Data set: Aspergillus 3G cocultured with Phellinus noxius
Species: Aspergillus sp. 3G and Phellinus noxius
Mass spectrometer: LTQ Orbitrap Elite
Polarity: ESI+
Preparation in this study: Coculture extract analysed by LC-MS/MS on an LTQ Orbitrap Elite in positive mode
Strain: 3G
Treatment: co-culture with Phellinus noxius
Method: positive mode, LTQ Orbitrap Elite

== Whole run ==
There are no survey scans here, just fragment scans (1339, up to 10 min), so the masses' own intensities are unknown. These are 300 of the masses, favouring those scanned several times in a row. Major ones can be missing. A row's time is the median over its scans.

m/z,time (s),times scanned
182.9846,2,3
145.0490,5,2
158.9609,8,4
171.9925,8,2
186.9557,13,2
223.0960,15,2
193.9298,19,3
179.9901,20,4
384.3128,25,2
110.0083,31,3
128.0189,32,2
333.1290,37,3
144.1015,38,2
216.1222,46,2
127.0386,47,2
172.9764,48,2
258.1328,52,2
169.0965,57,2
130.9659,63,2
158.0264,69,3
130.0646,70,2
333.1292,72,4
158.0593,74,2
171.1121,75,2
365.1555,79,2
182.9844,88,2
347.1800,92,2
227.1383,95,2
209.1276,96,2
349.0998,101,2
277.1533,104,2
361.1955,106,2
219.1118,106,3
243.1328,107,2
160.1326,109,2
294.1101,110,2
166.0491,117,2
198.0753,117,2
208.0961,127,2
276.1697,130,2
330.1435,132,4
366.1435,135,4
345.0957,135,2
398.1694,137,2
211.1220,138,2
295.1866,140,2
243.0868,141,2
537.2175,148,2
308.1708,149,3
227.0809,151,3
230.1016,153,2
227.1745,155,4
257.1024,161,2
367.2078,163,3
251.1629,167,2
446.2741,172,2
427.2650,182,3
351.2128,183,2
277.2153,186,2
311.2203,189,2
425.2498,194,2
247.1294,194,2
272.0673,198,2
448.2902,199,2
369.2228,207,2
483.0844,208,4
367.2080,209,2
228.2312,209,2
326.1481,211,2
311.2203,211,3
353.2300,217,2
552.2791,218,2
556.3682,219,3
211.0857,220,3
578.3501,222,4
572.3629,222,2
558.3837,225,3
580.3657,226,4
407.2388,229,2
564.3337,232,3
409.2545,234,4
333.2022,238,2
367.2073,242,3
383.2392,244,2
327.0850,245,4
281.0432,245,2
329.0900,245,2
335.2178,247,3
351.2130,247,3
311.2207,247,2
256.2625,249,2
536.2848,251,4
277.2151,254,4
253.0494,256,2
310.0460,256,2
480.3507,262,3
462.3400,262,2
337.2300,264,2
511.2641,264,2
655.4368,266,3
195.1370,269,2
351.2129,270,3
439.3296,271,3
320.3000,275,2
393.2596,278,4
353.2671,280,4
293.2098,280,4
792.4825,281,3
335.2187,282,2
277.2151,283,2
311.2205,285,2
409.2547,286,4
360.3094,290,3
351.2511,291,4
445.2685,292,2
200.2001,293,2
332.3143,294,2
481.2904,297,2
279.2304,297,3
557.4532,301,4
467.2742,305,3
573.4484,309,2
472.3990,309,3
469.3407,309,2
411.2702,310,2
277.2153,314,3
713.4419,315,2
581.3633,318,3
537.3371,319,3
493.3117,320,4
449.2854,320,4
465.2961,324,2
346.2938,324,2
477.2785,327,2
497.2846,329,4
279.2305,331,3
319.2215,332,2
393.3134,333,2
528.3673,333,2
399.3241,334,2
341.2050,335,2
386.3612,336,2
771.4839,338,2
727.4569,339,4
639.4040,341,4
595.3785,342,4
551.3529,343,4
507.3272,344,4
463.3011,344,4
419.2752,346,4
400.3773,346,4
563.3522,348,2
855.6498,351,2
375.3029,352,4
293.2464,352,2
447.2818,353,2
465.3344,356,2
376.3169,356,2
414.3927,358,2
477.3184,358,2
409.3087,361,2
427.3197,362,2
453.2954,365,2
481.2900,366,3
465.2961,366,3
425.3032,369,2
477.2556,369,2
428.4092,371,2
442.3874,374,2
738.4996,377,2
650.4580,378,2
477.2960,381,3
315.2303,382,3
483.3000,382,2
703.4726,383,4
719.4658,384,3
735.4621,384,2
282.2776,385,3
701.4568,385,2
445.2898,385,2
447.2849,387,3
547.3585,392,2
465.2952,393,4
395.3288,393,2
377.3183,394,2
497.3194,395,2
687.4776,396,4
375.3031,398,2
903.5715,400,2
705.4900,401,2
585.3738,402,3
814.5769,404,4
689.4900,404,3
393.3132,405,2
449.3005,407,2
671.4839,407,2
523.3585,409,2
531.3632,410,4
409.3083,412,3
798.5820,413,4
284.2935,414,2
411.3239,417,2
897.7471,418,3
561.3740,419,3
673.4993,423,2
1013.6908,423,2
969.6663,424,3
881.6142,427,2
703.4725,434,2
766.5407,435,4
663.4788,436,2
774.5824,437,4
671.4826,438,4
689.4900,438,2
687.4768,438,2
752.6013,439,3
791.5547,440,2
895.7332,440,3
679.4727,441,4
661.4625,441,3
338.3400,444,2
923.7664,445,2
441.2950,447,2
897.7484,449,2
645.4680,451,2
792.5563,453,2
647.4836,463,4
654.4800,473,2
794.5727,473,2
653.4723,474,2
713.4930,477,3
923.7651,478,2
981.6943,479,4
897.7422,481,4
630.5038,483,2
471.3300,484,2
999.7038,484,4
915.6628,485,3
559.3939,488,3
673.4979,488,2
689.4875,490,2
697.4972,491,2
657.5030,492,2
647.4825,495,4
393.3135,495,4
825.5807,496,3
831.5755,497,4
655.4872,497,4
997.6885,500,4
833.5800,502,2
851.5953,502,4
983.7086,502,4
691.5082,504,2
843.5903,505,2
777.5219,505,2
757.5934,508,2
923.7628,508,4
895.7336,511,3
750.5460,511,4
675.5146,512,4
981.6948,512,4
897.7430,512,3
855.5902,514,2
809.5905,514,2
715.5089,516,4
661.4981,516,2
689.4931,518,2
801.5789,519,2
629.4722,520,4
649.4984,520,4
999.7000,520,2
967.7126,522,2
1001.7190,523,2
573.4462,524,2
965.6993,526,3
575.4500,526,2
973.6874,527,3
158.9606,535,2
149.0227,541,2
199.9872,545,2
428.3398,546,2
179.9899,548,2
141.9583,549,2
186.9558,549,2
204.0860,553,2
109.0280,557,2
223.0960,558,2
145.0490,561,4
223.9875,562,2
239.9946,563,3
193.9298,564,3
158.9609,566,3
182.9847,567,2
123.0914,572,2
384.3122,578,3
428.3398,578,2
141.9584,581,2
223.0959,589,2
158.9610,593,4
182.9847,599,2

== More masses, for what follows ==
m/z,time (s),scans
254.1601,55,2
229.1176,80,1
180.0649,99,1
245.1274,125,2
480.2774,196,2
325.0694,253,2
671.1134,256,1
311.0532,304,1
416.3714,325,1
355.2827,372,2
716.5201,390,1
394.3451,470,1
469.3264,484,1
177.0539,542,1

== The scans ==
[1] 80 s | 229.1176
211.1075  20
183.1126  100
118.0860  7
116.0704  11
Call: Tentatively Pyroglutamylvaline, CC(C)C(NC(=O)C1CCC(=O)N1)C(=O)O or a related isomer (C10H16N2O4, [M+H]+). Estimated probability 0.52. Likely class: Carboxylic acids and derivatives.
Candidates for C10H16N2O4 [M+H]+, with the chance of each:
Pyroglutamylvaline, CC(C)C(NC(=O)C1CCC(=O)N1)C(=O)O: 31%
3-(3,6-dioxo-5-propan-2-ylpiperazin-2-yl)propanoic acid, CC(C)C1NC(=O)C(CCC(=O)O)NC1=O: 11%
none of these: 58%
Fragment ions:
m/z 211.1075 C10H15N2O3+ (H2O lost)
m/z 183.1126 C9H15N2O2+ (CH2O2 lost)
m/z 118.0860 C5H12NO2+ (C5H5NO2 lost)
m/z 116.0704 C5H10NO2+ (C5H7NO2 lost)

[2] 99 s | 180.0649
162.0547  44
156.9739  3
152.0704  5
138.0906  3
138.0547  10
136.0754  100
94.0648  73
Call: Tentative: 4-Acetamidobenzoic acid (C9H9NO3, [M+H]+), CC(=O)Nc1ccc(C(=O)O)cc1, or a close isomer.
Fragment ions:
m/z 162.0547 C9H8NO2+ (H2O lost)
m/z 138.0547 C7H8NO2+ (C2H2O lost)
m/z 136.0754 C8H10NO+ (CO2 lost)
m/z 94.0648 C6H8N+ (C3H2O3 lost)

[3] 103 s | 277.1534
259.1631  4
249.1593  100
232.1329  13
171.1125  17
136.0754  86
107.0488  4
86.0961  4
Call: Level 3: C15H20N2O3 | [M+H]+ | Cyclo(Tyr-Leu) or isomer | O=C1NC(CC(C)C)C(=O)NC1Cc1ccc(O)cc1.
Fragment ions:
m/z 249.1593 C14H21N2O2+ (CO lost)
m/z 232.1329 C14H18NO2+ (CH3NO lost)
m/z 171.1125 C8H15N2O2+ (C7H6O lost)
m/z 136.0754 C8H10NO+ (C7H11NO2 lost)
m/z 107.0488 C7H7O+ (C8H14N2O2 lost)
m/z 86.0961 C5H12N+ (C10H9NO3 lost)

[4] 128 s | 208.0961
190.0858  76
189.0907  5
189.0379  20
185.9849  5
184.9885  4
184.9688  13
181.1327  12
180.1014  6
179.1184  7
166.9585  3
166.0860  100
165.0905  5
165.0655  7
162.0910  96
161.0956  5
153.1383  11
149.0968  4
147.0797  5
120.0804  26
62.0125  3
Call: Likely N-acetylphenylalanine, CC(=O)NC(Cc1ccccc1)C(=O)O (C11H13NO3, [M+H]+). Estimated probability 0.87.
Candidates for C11H13NO3 [M+H]+, with the chance of each:
N-acetylphenylalanine, CC(=O)NC(Cc1ccccc1)C(=O)O: 87%
none of these: 13%
Fragment ions:
m/z 190.0858 C11H12NO2+ (H2O lost)
m/z 180.1014 C10H14NO2+ (CO lost)
m/z 166.0860 C9H12NO2+ (C2H2O lost)
m/z 165.0905 C10H13O2+ (HNCO lost)
m/z 162.0910 C10H12NO+ (CH2O2 lost)
m/z 149.0968 C10H13O+ (CHNO2 lost)
m/z 147.0797 C10H11O+ (CH3NO2 lost)
m/z 120.0804 C8H10N+ phenylalanine immonium

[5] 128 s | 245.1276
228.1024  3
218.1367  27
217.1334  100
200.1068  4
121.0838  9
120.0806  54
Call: [M+H]+ of C14H16N2O2: cyclo(L-Phe-D-Pro), O=C1NC(Cc2ccccc2)C(=O)N2CCCC12, or an isomer much like it. Estimated probability 0.95.
Fragment ions:
m/z 217.1334 C13H17N2O+ (CO lost)
m/z 120.0806 C8H10N+ (C6H7NO2 lost)

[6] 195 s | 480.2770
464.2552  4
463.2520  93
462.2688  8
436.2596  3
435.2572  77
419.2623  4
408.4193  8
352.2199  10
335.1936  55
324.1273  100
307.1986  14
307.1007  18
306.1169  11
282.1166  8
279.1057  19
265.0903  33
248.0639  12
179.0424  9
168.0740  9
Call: [M+Na]+ of C21H39N5O6; probably Penicimutalide G, CCCCCCCCCC(O)CC(=O)NC(CC(N)=O)C(=O)NC(CCC(N)=O)C(N)=O or a near isomer. Estimated probability 0.83.
Fragment ions:
m/z 463.2520 C21H36N4NaO6+ (NH3 lost)
m/z 462.2688 C21H37N5NaO5+ (H2O lost)
m/z 435.2572 C20H36N4NaO5+ (CH3NO lost)
m/z 352.2199 C16H31N3NaO4+ (C5H8N2O2 lost)
m/z 335.1936 C16H28N2NaO4+ (C5H11N3O2 lost)
m/z 324.1273 C11H19N5NaO5+ (C10H20O lost)
m/z 307.1986 C15H28N2NaO3+ (C6H11N3O3 lost)
m/z 307.1007 C11H16N4NaO5+ (C10H23NO lost)
m/z 306.1169 C11H17N5NaO4+ (C10H22O2 lost)
m/z 282.1166 C9H17N5NaO4+ (C12H22O2 lost)
m/z 279.1057 C10H16N4NaO4+
m/z 265.0903 C9H14N4NaO4+
m/z 248.0639 C9H11N3NaO4+
m/z 179.0424 C6H8N2NaO3+
m/z 168.0740 C5H11N3NaO2+

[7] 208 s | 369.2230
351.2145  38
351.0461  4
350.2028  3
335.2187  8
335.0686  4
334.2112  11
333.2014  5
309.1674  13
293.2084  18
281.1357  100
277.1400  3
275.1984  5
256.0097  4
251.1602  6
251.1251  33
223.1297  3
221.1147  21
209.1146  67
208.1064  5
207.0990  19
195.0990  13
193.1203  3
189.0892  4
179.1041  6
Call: A weak lead: FA 18:1;O4, C18H34O6, [M+Na]+. Estimated probability 0.60.
Fragment ions:
m/z 351.2145 C18H32NaO5+ (H2O lost)
m/z 309.1674 C15H26NaO5+ (C3H8O lost)
m/z 293.2084 C16H30NaO3+ (C2H4O3 lost)
m/z 281.1357 C13H22NaO5+ (C5H12O lost)
m/z 275.1984 C16H28NaO2+ (C2H6O4 lost)
m/z 251.1251 C12H20NaO4+ (C6H14O2 lost)
m/z 221.1147 C11H18NaO3+ (C7H16O3 lost)
m/z 209.1146 C10H18NaO3+ (C8H16O3 lost)
m/z 207.0990 C10H16NaO3+ (C8H18O3 lost)
m/z 195.0990 C9H16NaO3+ (C9H18O3 lost)
m/z 179.1041 C9H16NaO2+ (C9H18O4 lost)

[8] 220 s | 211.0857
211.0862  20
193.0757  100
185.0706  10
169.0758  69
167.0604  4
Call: Likely 1-acetyl beta carboline, CC(=O)c1nccc2c1[nH]c1ccccc12 (C13H10N2O, [M+H]+). Estimated probability 0.74.
Candidates for C13H10N2O [M+H]+, with the chance of each:
1-acetyl beta carboline, CC(=O)c1nccc2c1[nH]c1ccccc12: 74%
1-(9H-pyrido[3,4-b]indol-4-yl)ethanone, CC(=O)c1cncc2[nH]c3ccccc3c12: 5%
none of these: 21%
Fragment ions:
m/z 211.0862 C13H11N2O+ (precursor)
m/z 193.0757 C13H9N2+ (H2O lost)
m/z 185.0706 C11H9N2O+ (C2H2 lost)
m/z 169.0758 C11H9N2+ (C2H2O lost)
m/z 167.0604 C11H7N2+ (C2H4O lost)

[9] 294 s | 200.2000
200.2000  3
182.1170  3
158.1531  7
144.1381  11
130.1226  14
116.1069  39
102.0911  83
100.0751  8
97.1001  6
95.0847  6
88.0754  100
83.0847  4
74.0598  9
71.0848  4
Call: [M+H]+ of C12H25NO; probably Dodecanamide, CCCCCCCCCCCC(N)=O or a near isomer. Estimated probability 0.82. Likely class: Fatty Acyls.
Fragment ions:
m/z 200.2000 C12H26NO+ (precursor)
m/z 158.1531 C9H20NO+ (C3H6 lost)
m/z 144.1381 C8H18NO+ (C4H8 lost)
m/z 130.1226 C7H16NO+ (C5H10 lost)
m/z 116.1069 C6H14NO+ (C6H12 lost)
m/z 102.0911 C5H12NO+ (C7H14 lost)
m/z 100.0751 C5H10NO+ (C7H16 lost)
m/z 97.1001 C7H13+ (C5H13NO lost)
m/z 95.0847 C7H11+
m/z 88.0754 C4H10NO+ (C8H16 lost)
m/z 74.0598 C3H8NO+ (C9H18 lost)
m/z 71.0848 C5H11+ (C7H15NO lost)

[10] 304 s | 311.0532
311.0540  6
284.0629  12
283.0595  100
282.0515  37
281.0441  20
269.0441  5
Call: Tentatively De-O-methylsterigmatocystin, O=c1c2c(O)cccc2oc2c3c(cc(O)c12)OC1OC=CC31 or a related isomer (C17H10O6, [M+H]+). Estimated probability 0.64.
Candidates for C17H10O6 [M+H]+, with the chance of each:
De-O-methylsterigmatocystin, O=c1c2c(O)cccc2oc2c3c(cc(O)c12)OC1OC=CC31: 30%
Sterigmatin, O=c1c2c(O)cccc2oc2cc3c(c(O)c12)C1C=COC1O3: 10%
O=c1c2c(O)cccc2oc2cc(O)c3c(c12)OC1OC=CC31 (in silico): 4%
none of these: 56%
Fragment ions:
m/z 311.0540 C17H11O6+ (precursor)
m/z 283.0595 C16H11O5+ (CO lost)
m/z 282.0515 C16H10O5+•
m/z 281.0441 C16H9O5+ (CH2O lost)
m/z 269.0441 C15H9O5+ (C2H2O lost)

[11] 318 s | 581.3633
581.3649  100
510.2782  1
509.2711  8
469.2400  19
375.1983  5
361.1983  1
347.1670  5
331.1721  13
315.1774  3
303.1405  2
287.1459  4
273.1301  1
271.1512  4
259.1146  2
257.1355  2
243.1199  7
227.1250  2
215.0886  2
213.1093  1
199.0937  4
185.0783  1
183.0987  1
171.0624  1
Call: Tentatively Anapoe-X-114, CC(C)(C)CC(C)(C)c1ccc(OCCOCCOCCOCCOCCOCCOCCOCCO)cc1 (C30H54O9, [M+Na]+). Estimated probability 0.61.
Candidates for C30H54O9 [M+Na]+, with the chance of each:
Anapoe-X-114, CC(C)(C)CC(C)(C)c1ccc(OCCOCCOCCOCCOCCOCCOCCOCCO)cc1: 61%
none of these: 39%
Fragment ions:
m/z 581.3649 C30H54NaO9+ (precursor)
m/z 509.2711 C25H42NaO9+ (C5H12 lost)
m/z 469.2400 C22H38NaO9+ (C8H16 lost)
m/z 375.1983 C16H32NaO8+
m/z 347.1670 C14H28NaO8+
m/z 331.1721 C14H28NaO7+
m/z 315.1774 C14H28NaO6+
m/z 303.1405 C12H24NaO7+
m/z 287.1459 C12H24NaO6+
m/z 273.1301 C11H22NaO6+
m/z 271.1512 C12H24NaO5+
m/z 259.1146 C10H20NaO6+
m/z 257.1355 C11H22NaO5+
m/z 243.1199 C10H20NaO5+
m/z 227.1250 C10H20NaO4+
m/z 215.0886 C8H16NaO5+
m/z 199.0937 C8H16NaO4+
m/z 171.0624 C6H12NaO4+

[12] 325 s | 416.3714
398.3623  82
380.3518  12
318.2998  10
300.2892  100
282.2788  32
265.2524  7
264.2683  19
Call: Likely the lipid Cer 24:0;O3 (C24H49NO4, [M+H]+). Estimated probability 0.84.
Fragment ions:
m/z 398.3623 C24H48NO3+ (H2O lost)
m/z 380.3518 C24H46NO2+ (2 H2O lost)
m/z 318.2998 C18H40NO3+ (C6H10O lost)
m/z 300.2892 C18H38NO2+ (C6H12O2 lost)
m/z 282.2788 C18H36NO+ (C6H14O3 lost)

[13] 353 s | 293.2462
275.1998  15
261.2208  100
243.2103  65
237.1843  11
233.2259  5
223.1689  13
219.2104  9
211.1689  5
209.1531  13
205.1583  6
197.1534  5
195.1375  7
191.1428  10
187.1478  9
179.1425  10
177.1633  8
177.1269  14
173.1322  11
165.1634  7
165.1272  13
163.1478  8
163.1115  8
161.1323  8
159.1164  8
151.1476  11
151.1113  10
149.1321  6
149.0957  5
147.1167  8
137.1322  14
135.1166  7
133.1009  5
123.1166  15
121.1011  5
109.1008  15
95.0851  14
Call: A weak lead: FA 18:3 methyl ester, C19H32O2, [M+H]+. Estimated probability 0.68.
Fragment ions:
m/z 261.2208 C18H29O+ (CH4O lost)
m/z 243.2103 C18H27+
m/z 237.1843 C15H25O2+ (C4H8 lost)
m/z 233.2259 C17H29+ (C2H4O2 lost)
m/z 223.1689 C14H23O2+ (C5H10 lost)
m/z 219.2104 C16H27+ (C3H6O2 lost)
m/z 211.1689 C13H23O2+ (C6H10 lost)
m/z 209.1531 C13H21O2+ (C6H12 lost)
m/z 205.1583 C14H21O+ (C5H12O lost)
m/z 197.1534 C12H21O2+ (C7H12 lost)
m/z 195.1375 C12H19O2+ (C7H14 lost)
m/z 191.1428 C13H19O+ (C6H14O lost)
m/z 179.1425 C12H19O+ (C7H14O lost)
m/z 177.1633 C13H21+ (C6H12O2 lost)
m/z 177.1269 C12H17O+ (C7H16O lost)
m/z 165.1634 C12H21+ (C7H12O2 lost)
m/z 165.1272 C11H17O+ (C8H16O lost)
m/z 163.1478 C12H19+ (C7H14O2 lost)
m/z 163.1115 C11H15O+ (C8H18O lost)
m/z 161.1323 C12H17+ (C7H16O2 lost)
m/z 159.1164 C12H15+
m/z 151.1476 C11H19+ (C8H14O2 lost)
m/z 151.1113 C10H15O+ (C9H18O lost)
m/z 149.1321 C11H17+ (C8H16O2 lost)
m/z 149.0957 C10H13O+ (C9H20O lost)
m/z 147.1167 C11H15+ (C8H18O2 lost)
m/z 137.1322 C10H17+ (C9H16O2 lost)
m/z 135.1166 C10H15+ (C9H18O2 lost)
m/z 133.1009 C10H13+ (C9H20O2 lost)
m/z 123.1166 C9H15+ (C10H18O2 lost)
m/z 121.1011 C9H13+ (C10H20O2 lost)
m/z 109.1008 C8H13+ (C11H20O2 lost)
m/z 95.0851 C7H11+ (C12H22O2 lost)

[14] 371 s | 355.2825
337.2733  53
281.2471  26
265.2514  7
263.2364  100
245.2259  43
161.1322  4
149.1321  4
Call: [M+H]+ of C21H38O4. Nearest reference: MG 18:2; the fit is partial. Double-bond position and branching are not determined.
Fragment ions:
m/z 337.2733 C21H37O3+ (H2O lost)
m/z 281.2471 C18H33O2+ (C3H6O2 lost)
m/z 265.2514 C18H33O+ (C3H6O3 lost)
m/z 263.2364 C18H31O+ (C3H8O3 lost)
m/z 245.2259 C18H29+
m/z 161.1322 C12H17+
m/z 149.1321 C11H17+

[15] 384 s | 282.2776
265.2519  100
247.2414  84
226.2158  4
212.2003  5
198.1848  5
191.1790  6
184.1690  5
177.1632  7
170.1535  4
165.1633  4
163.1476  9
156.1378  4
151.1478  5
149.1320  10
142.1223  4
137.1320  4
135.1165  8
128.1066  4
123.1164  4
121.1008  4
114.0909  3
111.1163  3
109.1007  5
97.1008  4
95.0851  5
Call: Tentative: FA 18:1 amide (C18H35NO, [M+H]+).
Fragment ions:
m/z 265.2519 C18H33O+ (NH3 lost)
m/z 247.2414 C18H31+ (H2O + NH3 lost)
m/z 226.2158 C14H28NO+ (C4H8 lost)
m/z 212.2003 C13H26NO+ (C5H10 lost)
m/z 198.1848 C12H24NO+ (C6H12 lost)
m/z 184.1690 C11H22NO+ (C7H14 lost)
m/z 170.1535 C10H20NO+ (C8H16 lost)
m/z 165.1633 C12H21+ (C6H15NO lost)
m/z 156.1378 C9H18NO+ (C9H18 lost)
m/z 151.1478 C11H19+ (C7H17NO lost)
m/z 149.1320 C11H17+
m/z 142.1223 C8H16NO+ (C10H20 lost)
m/z 137.1320 C10H17+ (C8H19NO lost)
m/z 135.1165 C10H15+
m/z 128.1066 C7H14NO+ (C11H22 lost)
m/z 123.1164 C9H15+ (C9H21NO lost)
m/z 121.1008 C9H13+
m/z 114.0909 C6H12NO+ (C12H24 lost)
m/z 111.1163 C8H15+ (C10H21NO lost)
m/z 109.1007 C8H13+ (C10H23NO lost)
m/z 97.1008 C7H13+ (C11H23NO lost)
m/z 95.0851 C7H11+ (C11H25NO lost)

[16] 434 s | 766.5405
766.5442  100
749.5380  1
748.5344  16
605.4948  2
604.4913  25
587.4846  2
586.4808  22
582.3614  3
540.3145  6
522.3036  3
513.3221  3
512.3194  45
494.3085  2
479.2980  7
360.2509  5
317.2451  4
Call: Likely the lipid HexCer 35:2;O4 (C41H77NO10, [M+Na]+). Estimated probability 0.85.
Fragment ions:
m/z 766.5442 C41H77NNaO10+ (precursor)
m/z 748.5344 C41H75NNaO9+ (H2O lost)
m/z 604.4913 C35H67NNaO5+ (C6H10O5 lost)
m/z 586.4808 C35H65NNaO4+ (C6H12O6 lost)
m/z 582.3614 C29H53NNaO9+ (C12H24O lost)
m/z 540.3145 C26H47NNaO9+
m/z 522.3036 C26H45NNaO8+
m/z 494.3085 C25H45NNaO7+
m/z 479.2980 C25H44NaO7+
m/z 360.2509 C20H35NNaO3+
m/z 317.2451 C19H34NaO2+

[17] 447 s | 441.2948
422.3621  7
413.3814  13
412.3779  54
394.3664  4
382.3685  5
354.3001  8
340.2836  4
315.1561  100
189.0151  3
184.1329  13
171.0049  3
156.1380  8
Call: Tentatively Diisononyl phthalate, CC(C)CCCCCCOC(=O)c1ccccc1C(=O)OCCCCCCC(C)C or a related isomer (C26H42O4, [M+Na]+). Estimated probability 0.63.
Candidates for C26H42O4 [M+Na]+, with the chance of each:
Diisononyl phthalate, CC(C)CCCCCCOC(=O)c1ccccc1C(=O)OCCCCCCC(C)C: 14%
Bis(3,5,5-trimethylhexyl) phthalate, CC(CCOC(=O)c1ccccc1C(=O)OCCC(C)CC(C)(C)C)CC(C)(C)C: 4%
none of these: 82%
Fragment ions:
m/z 315.1561 C17H24NaO4+ (C9H18 lost)

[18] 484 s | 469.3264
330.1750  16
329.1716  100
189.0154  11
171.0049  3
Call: Tentatively Didecyl phthalate, CCCCCCCCCCOC(=O)c1ccccc1C(=O)OCCCCCCCCCC or a related isomer (C28H46O4, [M+Na]+). Estimated probability 0.52.
Candidates for C28H46O4 [M+Na]+, with the chance of each:
Didecyl phthalate, CCCCCCCCCCOC(=O)c1ccccc1C(=O)OCCCCCCCCCC: 36%
bis(3-ethyl-2-methylheptan-2-yl) benzene-1,2-dicarboxylate, CCCCC(CC)C(C)(C)OC(=O)c1ccccc1C(=O)OC(C)(C)C(CC)CCCC: 9%
bis(2-propylheptyl) benzene-1,2-dicarboxylate, CCCCCC(CCC)COC(=O)c1ccccc1C(=O)OCC(CCC)CCCCC: 6%
bis(5-methyl-2-propan-2-ylhexyl) benzene-1,2-dicarboxylate, CC(C)CCC(COC(=O)c1ccccc1C(=O)OCC(CCC(C)C)C(C)C)C(C)C: 4%
none of these: 45%
Fragment ions:
m/z 329.1716 C18H26NaO4+ (C10H20 lost)
m/z 189.0154 C8H6NaO4+

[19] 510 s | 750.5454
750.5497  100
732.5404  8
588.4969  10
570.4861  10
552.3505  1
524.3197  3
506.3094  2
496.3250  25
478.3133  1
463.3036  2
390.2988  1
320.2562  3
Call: [M+Na]+ of HexCer 35:2;O3, C41H77NO9. Estimated probability 0.94.
Fragment ions:
m/z 750.5497 C41H77NNaO9+ (precursor)
m/z 570.4861 C35H65NNaO3+ (C6H12O6 lost)
m/z 524.3197 C26H47NNaO8+
m/z 506.3094 C26H45NNaO7+
m/z 478.3133 C25H45NNaO6+
m/z 463.3036 C25H44NaO6+
m/z 320.2562 C18H35NNaO2+

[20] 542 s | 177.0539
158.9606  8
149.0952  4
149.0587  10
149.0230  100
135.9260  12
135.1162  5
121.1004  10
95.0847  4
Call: [M+H-H2O]+ of C10H10O4; probably Monoethyl phthalate, CCOC(=O)c1ccccc1C(=O)O or a near isomer. Estimated probability 0.72.
Candidates for C10H10O4 [M+H-H2O]+, with the chance of each:
Monoethyl phthalate, CCOC(=O)c1ccccc1C(=O)O: 31%
none of these: 69%
Fragment ions:
m/z 149.0587 C9H9O2+ (CO lost)
m/z 149.0230 C8H5O3+ (C2H4 lost)

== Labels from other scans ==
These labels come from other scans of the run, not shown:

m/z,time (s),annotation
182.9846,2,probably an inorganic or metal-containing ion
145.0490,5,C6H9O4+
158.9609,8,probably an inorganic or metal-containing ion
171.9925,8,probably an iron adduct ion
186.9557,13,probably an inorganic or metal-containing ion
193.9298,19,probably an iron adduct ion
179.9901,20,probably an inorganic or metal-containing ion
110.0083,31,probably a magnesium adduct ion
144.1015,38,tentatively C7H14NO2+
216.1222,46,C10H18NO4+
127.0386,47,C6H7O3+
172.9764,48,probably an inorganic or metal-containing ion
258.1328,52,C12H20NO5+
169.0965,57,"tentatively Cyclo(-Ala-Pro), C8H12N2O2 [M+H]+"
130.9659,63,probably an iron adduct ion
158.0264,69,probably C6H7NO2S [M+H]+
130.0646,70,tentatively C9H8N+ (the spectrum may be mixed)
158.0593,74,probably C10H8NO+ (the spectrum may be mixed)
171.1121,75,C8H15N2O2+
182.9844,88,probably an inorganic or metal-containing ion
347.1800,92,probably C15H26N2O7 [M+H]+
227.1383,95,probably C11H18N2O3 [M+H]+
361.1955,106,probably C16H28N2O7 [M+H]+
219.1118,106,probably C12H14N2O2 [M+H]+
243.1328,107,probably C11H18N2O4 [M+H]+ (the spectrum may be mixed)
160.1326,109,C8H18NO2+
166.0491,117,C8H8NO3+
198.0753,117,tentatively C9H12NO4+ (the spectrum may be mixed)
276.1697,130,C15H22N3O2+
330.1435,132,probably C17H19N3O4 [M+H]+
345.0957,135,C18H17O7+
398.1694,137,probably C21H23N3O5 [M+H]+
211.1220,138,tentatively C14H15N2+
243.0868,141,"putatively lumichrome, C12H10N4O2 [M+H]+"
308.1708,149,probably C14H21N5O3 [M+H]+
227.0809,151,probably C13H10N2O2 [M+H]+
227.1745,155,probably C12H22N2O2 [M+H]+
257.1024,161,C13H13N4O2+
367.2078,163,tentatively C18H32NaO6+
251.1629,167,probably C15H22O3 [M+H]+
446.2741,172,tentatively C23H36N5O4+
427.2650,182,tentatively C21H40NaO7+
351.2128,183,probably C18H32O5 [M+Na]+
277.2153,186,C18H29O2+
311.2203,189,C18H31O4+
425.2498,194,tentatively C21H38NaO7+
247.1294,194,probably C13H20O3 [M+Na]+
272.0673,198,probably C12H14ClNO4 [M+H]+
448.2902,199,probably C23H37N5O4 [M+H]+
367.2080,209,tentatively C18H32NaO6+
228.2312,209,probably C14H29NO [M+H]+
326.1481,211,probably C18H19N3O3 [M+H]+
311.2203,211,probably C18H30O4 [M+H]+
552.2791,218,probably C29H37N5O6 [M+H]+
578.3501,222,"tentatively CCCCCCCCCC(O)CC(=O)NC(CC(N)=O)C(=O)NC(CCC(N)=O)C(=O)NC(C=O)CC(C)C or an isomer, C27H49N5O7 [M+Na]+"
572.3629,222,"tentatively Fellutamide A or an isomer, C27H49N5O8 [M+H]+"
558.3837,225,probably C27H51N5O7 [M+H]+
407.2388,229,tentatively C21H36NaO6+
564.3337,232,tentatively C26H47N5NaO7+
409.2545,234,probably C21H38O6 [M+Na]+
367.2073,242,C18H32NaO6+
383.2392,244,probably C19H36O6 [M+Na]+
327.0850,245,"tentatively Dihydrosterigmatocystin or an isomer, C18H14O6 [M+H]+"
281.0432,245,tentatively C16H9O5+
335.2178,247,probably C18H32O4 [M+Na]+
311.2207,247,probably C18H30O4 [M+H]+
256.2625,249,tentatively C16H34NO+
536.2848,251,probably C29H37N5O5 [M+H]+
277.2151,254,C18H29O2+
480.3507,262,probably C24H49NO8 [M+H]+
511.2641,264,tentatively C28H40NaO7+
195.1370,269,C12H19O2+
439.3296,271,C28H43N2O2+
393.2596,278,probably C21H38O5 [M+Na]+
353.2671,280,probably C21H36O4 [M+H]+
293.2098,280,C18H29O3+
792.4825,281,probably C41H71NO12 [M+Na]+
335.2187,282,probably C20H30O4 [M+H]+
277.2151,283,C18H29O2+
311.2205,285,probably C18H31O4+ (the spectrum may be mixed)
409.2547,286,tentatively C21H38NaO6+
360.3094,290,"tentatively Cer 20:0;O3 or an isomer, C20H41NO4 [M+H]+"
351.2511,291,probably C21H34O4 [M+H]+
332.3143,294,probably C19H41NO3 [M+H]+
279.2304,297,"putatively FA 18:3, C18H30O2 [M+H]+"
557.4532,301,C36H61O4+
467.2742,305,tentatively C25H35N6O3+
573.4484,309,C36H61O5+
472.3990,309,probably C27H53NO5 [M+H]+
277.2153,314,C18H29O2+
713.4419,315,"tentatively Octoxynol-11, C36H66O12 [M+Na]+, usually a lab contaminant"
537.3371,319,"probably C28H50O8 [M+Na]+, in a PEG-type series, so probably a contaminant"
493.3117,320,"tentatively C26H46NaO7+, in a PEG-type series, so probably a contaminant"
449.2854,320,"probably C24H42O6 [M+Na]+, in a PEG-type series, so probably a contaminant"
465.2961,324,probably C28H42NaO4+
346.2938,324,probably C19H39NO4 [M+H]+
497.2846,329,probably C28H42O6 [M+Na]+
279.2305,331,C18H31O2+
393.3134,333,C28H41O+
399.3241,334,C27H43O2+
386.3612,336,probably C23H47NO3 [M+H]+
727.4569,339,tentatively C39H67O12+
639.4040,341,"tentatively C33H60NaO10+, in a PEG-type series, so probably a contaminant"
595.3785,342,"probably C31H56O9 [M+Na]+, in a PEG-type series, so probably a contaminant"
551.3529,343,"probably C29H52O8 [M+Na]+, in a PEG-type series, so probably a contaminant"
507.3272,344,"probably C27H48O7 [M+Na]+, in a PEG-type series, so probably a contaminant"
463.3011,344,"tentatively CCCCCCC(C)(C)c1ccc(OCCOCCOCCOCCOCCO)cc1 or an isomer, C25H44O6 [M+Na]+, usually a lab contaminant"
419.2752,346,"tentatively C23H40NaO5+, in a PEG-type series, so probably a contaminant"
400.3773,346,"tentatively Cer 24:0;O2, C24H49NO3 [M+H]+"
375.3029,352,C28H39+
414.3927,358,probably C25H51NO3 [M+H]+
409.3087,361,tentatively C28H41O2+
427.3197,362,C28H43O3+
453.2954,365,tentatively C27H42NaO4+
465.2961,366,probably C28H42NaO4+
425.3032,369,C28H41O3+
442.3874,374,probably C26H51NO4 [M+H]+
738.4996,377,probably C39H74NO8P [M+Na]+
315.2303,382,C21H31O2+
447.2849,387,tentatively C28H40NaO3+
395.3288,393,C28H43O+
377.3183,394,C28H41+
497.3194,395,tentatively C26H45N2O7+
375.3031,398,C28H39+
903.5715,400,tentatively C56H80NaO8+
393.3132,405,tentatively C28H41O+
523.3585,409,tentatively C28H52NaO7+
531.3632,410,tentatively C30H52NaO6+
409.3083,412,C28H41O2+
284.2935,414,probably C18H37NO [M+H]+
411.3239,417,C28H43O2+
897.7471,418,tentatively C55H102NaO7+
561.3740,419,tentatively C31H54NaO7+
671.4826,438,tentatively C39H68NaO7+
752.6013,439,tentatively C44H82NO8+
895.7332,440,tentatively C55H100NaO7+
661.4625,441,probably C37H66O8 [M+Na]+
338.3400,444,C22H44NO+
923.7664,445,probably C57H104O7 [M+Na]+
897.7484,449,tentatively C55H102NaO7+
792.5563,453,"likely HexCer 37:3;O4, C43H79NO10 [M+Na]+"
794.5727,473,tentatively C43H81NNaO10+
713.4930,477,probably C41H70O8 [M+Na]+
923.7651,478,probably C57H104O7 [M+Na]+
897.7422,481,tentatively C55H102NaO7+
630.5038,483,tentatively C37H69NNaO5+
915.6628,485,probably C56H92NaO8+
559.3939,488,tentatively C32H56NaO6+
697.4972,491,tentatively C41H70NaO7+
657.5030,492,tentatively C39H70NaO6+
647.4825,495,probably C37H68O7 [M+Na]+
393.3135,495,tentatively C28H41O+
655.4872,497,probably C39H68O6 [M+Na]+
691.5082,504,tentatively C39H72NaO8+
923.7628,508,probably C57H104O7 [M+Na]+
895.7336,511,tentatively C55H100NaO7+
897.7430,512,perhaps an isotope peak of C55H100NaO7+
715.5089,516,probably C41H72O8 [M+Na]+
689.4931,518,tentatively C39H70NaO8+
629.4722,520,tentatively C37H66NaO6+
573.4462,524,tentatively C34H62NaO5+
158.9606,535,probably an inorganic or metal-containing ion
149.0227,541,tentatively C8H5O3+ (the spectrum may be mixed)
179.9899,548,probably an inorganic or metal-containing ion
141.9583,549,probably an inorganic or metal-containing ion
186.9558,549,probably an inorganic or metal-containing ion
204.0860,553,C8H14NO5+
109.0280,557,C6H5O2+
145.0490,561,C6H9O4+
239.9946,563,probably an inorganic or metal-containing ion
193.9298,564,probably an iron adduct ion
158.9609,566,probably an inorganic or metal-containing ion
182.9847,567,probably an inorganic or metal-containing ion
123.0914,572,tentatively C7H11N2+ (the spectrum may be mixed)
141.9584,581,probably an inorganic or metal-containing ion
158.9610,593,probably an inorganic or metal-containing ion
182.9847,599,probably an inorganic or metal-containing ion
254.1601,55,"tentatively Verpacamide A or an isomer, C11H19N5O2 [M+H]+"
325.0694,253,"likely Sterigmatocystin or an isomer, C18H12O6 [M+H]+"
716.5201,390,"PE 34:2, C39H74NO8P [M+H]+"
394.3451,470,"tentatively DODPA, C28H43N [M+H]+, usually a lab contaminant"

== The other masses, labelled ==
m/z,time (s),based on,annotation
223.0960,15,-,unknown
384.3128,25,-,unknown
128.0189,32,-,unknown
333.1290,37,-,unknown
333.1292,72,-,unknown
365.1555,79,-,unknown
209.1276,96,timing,probably [M+H-H2O]+ of the molecule that gives 227.1383 (C11H18N2O3)
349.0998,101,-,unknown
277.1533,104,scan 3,"tentatively Cyclo(Tyr-Leu) or an isomer, C15H20N2O3 [M+H]+"
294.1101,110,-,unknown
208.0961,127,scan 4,"likely N-acetylphenylalanine, C11H13NO3 [M+H]+"
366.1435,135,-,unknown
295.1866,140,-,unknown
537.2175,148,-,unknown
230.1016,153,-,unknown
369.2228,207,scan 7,"tentatively FA 18:1;O4, C18H34O6 [M+Na]+"
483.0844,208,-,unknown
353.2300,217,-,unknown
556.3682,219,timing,probably [M+H]+ of the molecule that gives 578.3501 (C27H49N5O7)
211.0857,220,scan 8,"likely 1-acetyl beta carboline, C13H10N2O [M+H]+"
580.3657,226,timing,probably [M+Na]+ of the molecule that gives 558.3837 (C27H51N5O7)
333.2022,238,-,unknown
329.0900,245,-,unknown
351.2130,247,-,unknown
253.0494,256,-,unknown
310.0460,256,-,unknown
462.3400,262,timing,probably [M+H-H2O]+ of the molecule that gives 480.3507 (C24H49NO8)
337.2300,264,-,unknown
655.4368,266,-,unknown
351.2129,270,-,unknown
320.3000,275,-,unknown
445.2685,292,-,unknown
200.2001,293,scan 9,"likely Dodecanamide or an isomer, C12H25NO [M+H]+, usually a lab contaminant"
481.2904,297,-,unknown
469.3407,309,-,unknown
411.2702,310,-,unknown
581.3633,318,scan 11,"tentatively Anapoe-X-114, C30H54O9 [M+Na]+, usually a lab contaminant"
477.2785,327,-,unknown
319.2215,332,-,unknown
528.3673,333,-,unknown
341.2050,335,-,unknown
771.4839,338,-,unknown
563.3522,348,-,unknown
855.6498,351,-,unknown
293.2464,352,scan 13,"tentatively FA 18:3 methyl ester, C19H32O2 [M+H]+"
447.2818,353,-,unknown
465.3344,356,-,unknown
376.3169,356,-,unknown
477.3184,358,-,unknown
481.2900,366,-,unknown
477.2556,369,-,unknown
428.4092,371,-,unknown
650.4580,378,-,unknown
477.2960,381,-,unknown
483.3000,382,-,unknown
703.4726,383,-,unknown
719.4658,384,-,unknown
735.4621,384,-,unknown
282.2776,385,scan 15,"tentatively FA 18:1 amide or an isomer, C18H35NO [M+H]+, usually a lab contaminant"
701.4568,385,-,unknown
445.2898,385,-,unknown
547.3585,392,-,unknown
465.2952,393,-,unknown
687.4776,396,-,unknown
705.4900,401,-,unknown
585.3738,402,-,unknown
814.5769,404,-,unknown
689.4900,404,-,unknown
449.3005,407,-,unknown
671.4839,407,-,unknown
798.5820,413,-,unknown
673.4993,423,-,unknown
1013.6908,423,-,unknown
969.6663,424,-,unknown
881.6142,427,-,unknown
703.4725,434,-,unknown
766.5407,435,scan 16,"likely HexCer 35:2;O4, C41H77NO10 [M+Na]+"
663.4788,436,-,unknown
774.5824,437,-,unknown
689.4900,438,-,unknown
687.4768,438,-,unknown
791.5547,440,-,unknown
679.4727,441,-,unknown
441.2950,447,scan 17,"tentatively Diisononyl phthalate or an isomer, C26H42O4 [M+Na]+, usually a lab contaminant"
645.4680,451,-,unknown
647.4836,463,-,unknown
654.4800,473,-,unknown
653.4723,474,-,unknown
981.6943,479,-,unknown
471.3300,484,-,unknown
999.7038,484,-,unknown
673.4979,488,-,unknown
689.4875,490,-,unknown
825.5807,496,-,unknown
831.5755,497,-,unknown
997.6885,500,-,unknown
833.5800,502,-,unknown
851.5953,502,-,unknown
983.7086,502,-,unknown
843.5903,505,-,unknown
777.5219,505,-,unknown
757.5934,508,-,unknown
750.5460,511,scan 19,"HexCer 35:2;O3, C41H77NO9 [M+Na]+"
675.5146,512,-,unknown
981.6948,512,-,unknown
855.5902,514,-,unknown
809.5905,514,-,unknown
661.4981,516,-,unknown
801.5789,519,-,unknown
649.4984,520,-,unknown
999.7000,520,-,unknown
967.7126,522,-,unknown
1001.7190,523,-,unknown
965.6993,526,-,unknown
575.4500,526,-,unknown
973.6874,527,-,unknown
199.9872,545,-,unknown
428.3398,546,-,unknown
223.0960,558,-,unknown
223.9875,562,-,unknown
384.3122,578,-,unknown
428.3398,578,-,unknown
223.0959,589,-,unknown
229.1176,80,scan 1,"tentatively Pyroglutamylvaline or an isomer, C10H16N2O4 [M+H]+"
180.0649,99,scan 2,"tentatively 4-Acetamidobenzoic acid or an isomer, C9H9NO3 [M+H]+"
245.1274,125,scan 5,"cyclo(L-Phe-D-Pro) or an isomer, C14H16N2O2 [M+H]+"
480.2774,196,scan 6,"likely Penicimutalide G or an isomer, C21H39N5O6 [M+Na]+"
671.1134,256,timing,probably [2M+Na]+ of the molecule that gives 325.0694 (likely Sterigmatocystin or an isomer)
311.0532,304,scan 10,"tentatively De-O-methylsterigmatocystin or an isomer, C17H10O6 [M+H]+"
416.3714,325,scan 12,"likely Cer 24:0;O3, C24H49NO4 [M+H]+"
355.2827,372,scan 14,"tentatively MG 18:2 or an isomer, C21H38O4 [M+H]+"
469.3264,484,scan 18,"tentatively Didecyl phthalate or an isomer, C28H46O4 [M+Na]+, usually a lab contaminant"
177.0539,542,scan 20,"likely Monoethyl phthalate or an isomer, C10H10O4 [M+H-H2O]+, usually a lab contaminant"

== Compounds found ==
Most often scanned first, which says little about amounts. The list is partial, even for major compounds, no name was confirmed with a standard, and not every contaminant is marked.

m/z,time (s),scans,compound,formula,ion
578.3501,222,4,tentatively CCCCCCCCCC(O)CC(=O)NC(CC(N)=O)C(=O)NC(CCC(N)=O)C(=O)NC(C=O)CC(C)C or an isomer,C27H49N5O7,[M+Na]+
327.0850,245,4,tentatively Dihydrosterigmatocystin or an isomer,C18H14O6,[M+H]+
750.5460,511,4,HexCer 35:2;O3,C41H77NO9,[M+Na]+
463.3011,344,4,"tentatively CCCCCCC(C)(C)c1ccc(OCCOCCOCCOCCOCCO)cc1 or an isomer, usually a lab contaminant",C25H44O6,[M+Na]+
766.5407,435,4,likely HexCer 35:2;O4,C41H77NO10,[M+Na]+
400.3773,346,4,tentatively Cer 24:0;O2,C24H49NO3,[M+H]+
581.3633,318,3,"tentatively Anapoe-X-114, usually a lab contaminant",C30H54O9,[M+Na]+
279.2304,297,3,putatively FA 18:3,C18H30O2,[M+H]+
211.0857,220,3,likely 1-acetyl beta carboline,C13H10N2O,[M+H]+
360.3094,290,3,tentatively Cer 20:0;O3 or an isomer,C20H41NO4,[M+H]+
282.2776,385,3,"tentatively FA 18:1 amide or an isomer, usually a lab contaminant",C18H35NO,[M+H]+
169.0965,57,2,tentatively Cyclo(-Ala-Pro),C8H12N2O2,[M+H]+
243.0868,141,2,putatively lumichrome,C12H10N4O2,[M+H]+
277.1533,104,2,tentatively Cyclo(Tyr-Leu) or an isomer,C15H20N2O3,[M+H]+
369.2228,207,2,tentatively FA 18:1;O4,C18H34O6,[M+Na]+
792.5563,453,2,likely HexCer 37:3;O4,C43H79NO10,[M+Na]+
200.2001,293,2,"likely Dodecanamide or an isomer, usually a lab contaminant",C12H25NO,[M+H]+
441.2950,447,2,"tentatively Diisononyl phthalate or an isomer, usually a lab contaminant",C26H42O4,[M+Na]+
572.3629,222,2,tentatively Fellutamide A or an isomer,C27H49N5O8,[M+H]+
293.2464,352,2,tentatively FA 18:3 methyl ester,C19H32O2,[M+H]+
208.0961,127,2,likely N-acetylphenylalanine,C11H13NO3,[M+H]+
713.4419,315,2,"tentatively Octoxynol-11, usually a lab contaminant",C36H66O12,[M+Na]+
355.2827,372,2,tentatively MG 18:2 or an isomer,C21H38O4,[M+H]+
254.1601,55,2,tentatively Verpacamide A or an isomer,C11H19N5O2,[M+H]+
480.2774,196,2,likely Penicimutalide G or an isomer,C21H39N5O6,[M+Na]+
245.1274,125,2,cyclo(L-Phe-D-Pro) or an isomer,C14H16N2O2,[M+H]+
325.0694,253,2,likely Sterigmatocystin or an isomer,C18H12O6,[M+H]+
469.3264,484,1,"tentatively Didecyl phthalate or an isomer, usually a lab contaminant",C28H46O4,[M+Na]+
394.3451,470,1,"tentatively DODPA, usually a lab contaminant",C28H43N,[M+H]+
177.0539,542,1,"likely Monoethyl phthalate or an isomer, usually a lab contaminant",C10H10O4,[M+H-H2O]+
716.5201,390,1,PE 34:2,C39H74NO8P,[M+H]+
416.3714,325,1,likely Cer 24:0;O3,C24H49NO4,[M+H]+
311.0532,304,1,tentatively De-O-methylsterigmatocystin or an isomer,C17H10O6,[M+H]+
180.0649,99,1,tentatively 4-Acetamidobenzoic acid or an isomer,C9H9NO3,[M+H]+
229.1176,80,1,tentatively Pyroglutamylvaline or an isomer,C10H16N2O4,[M+H]+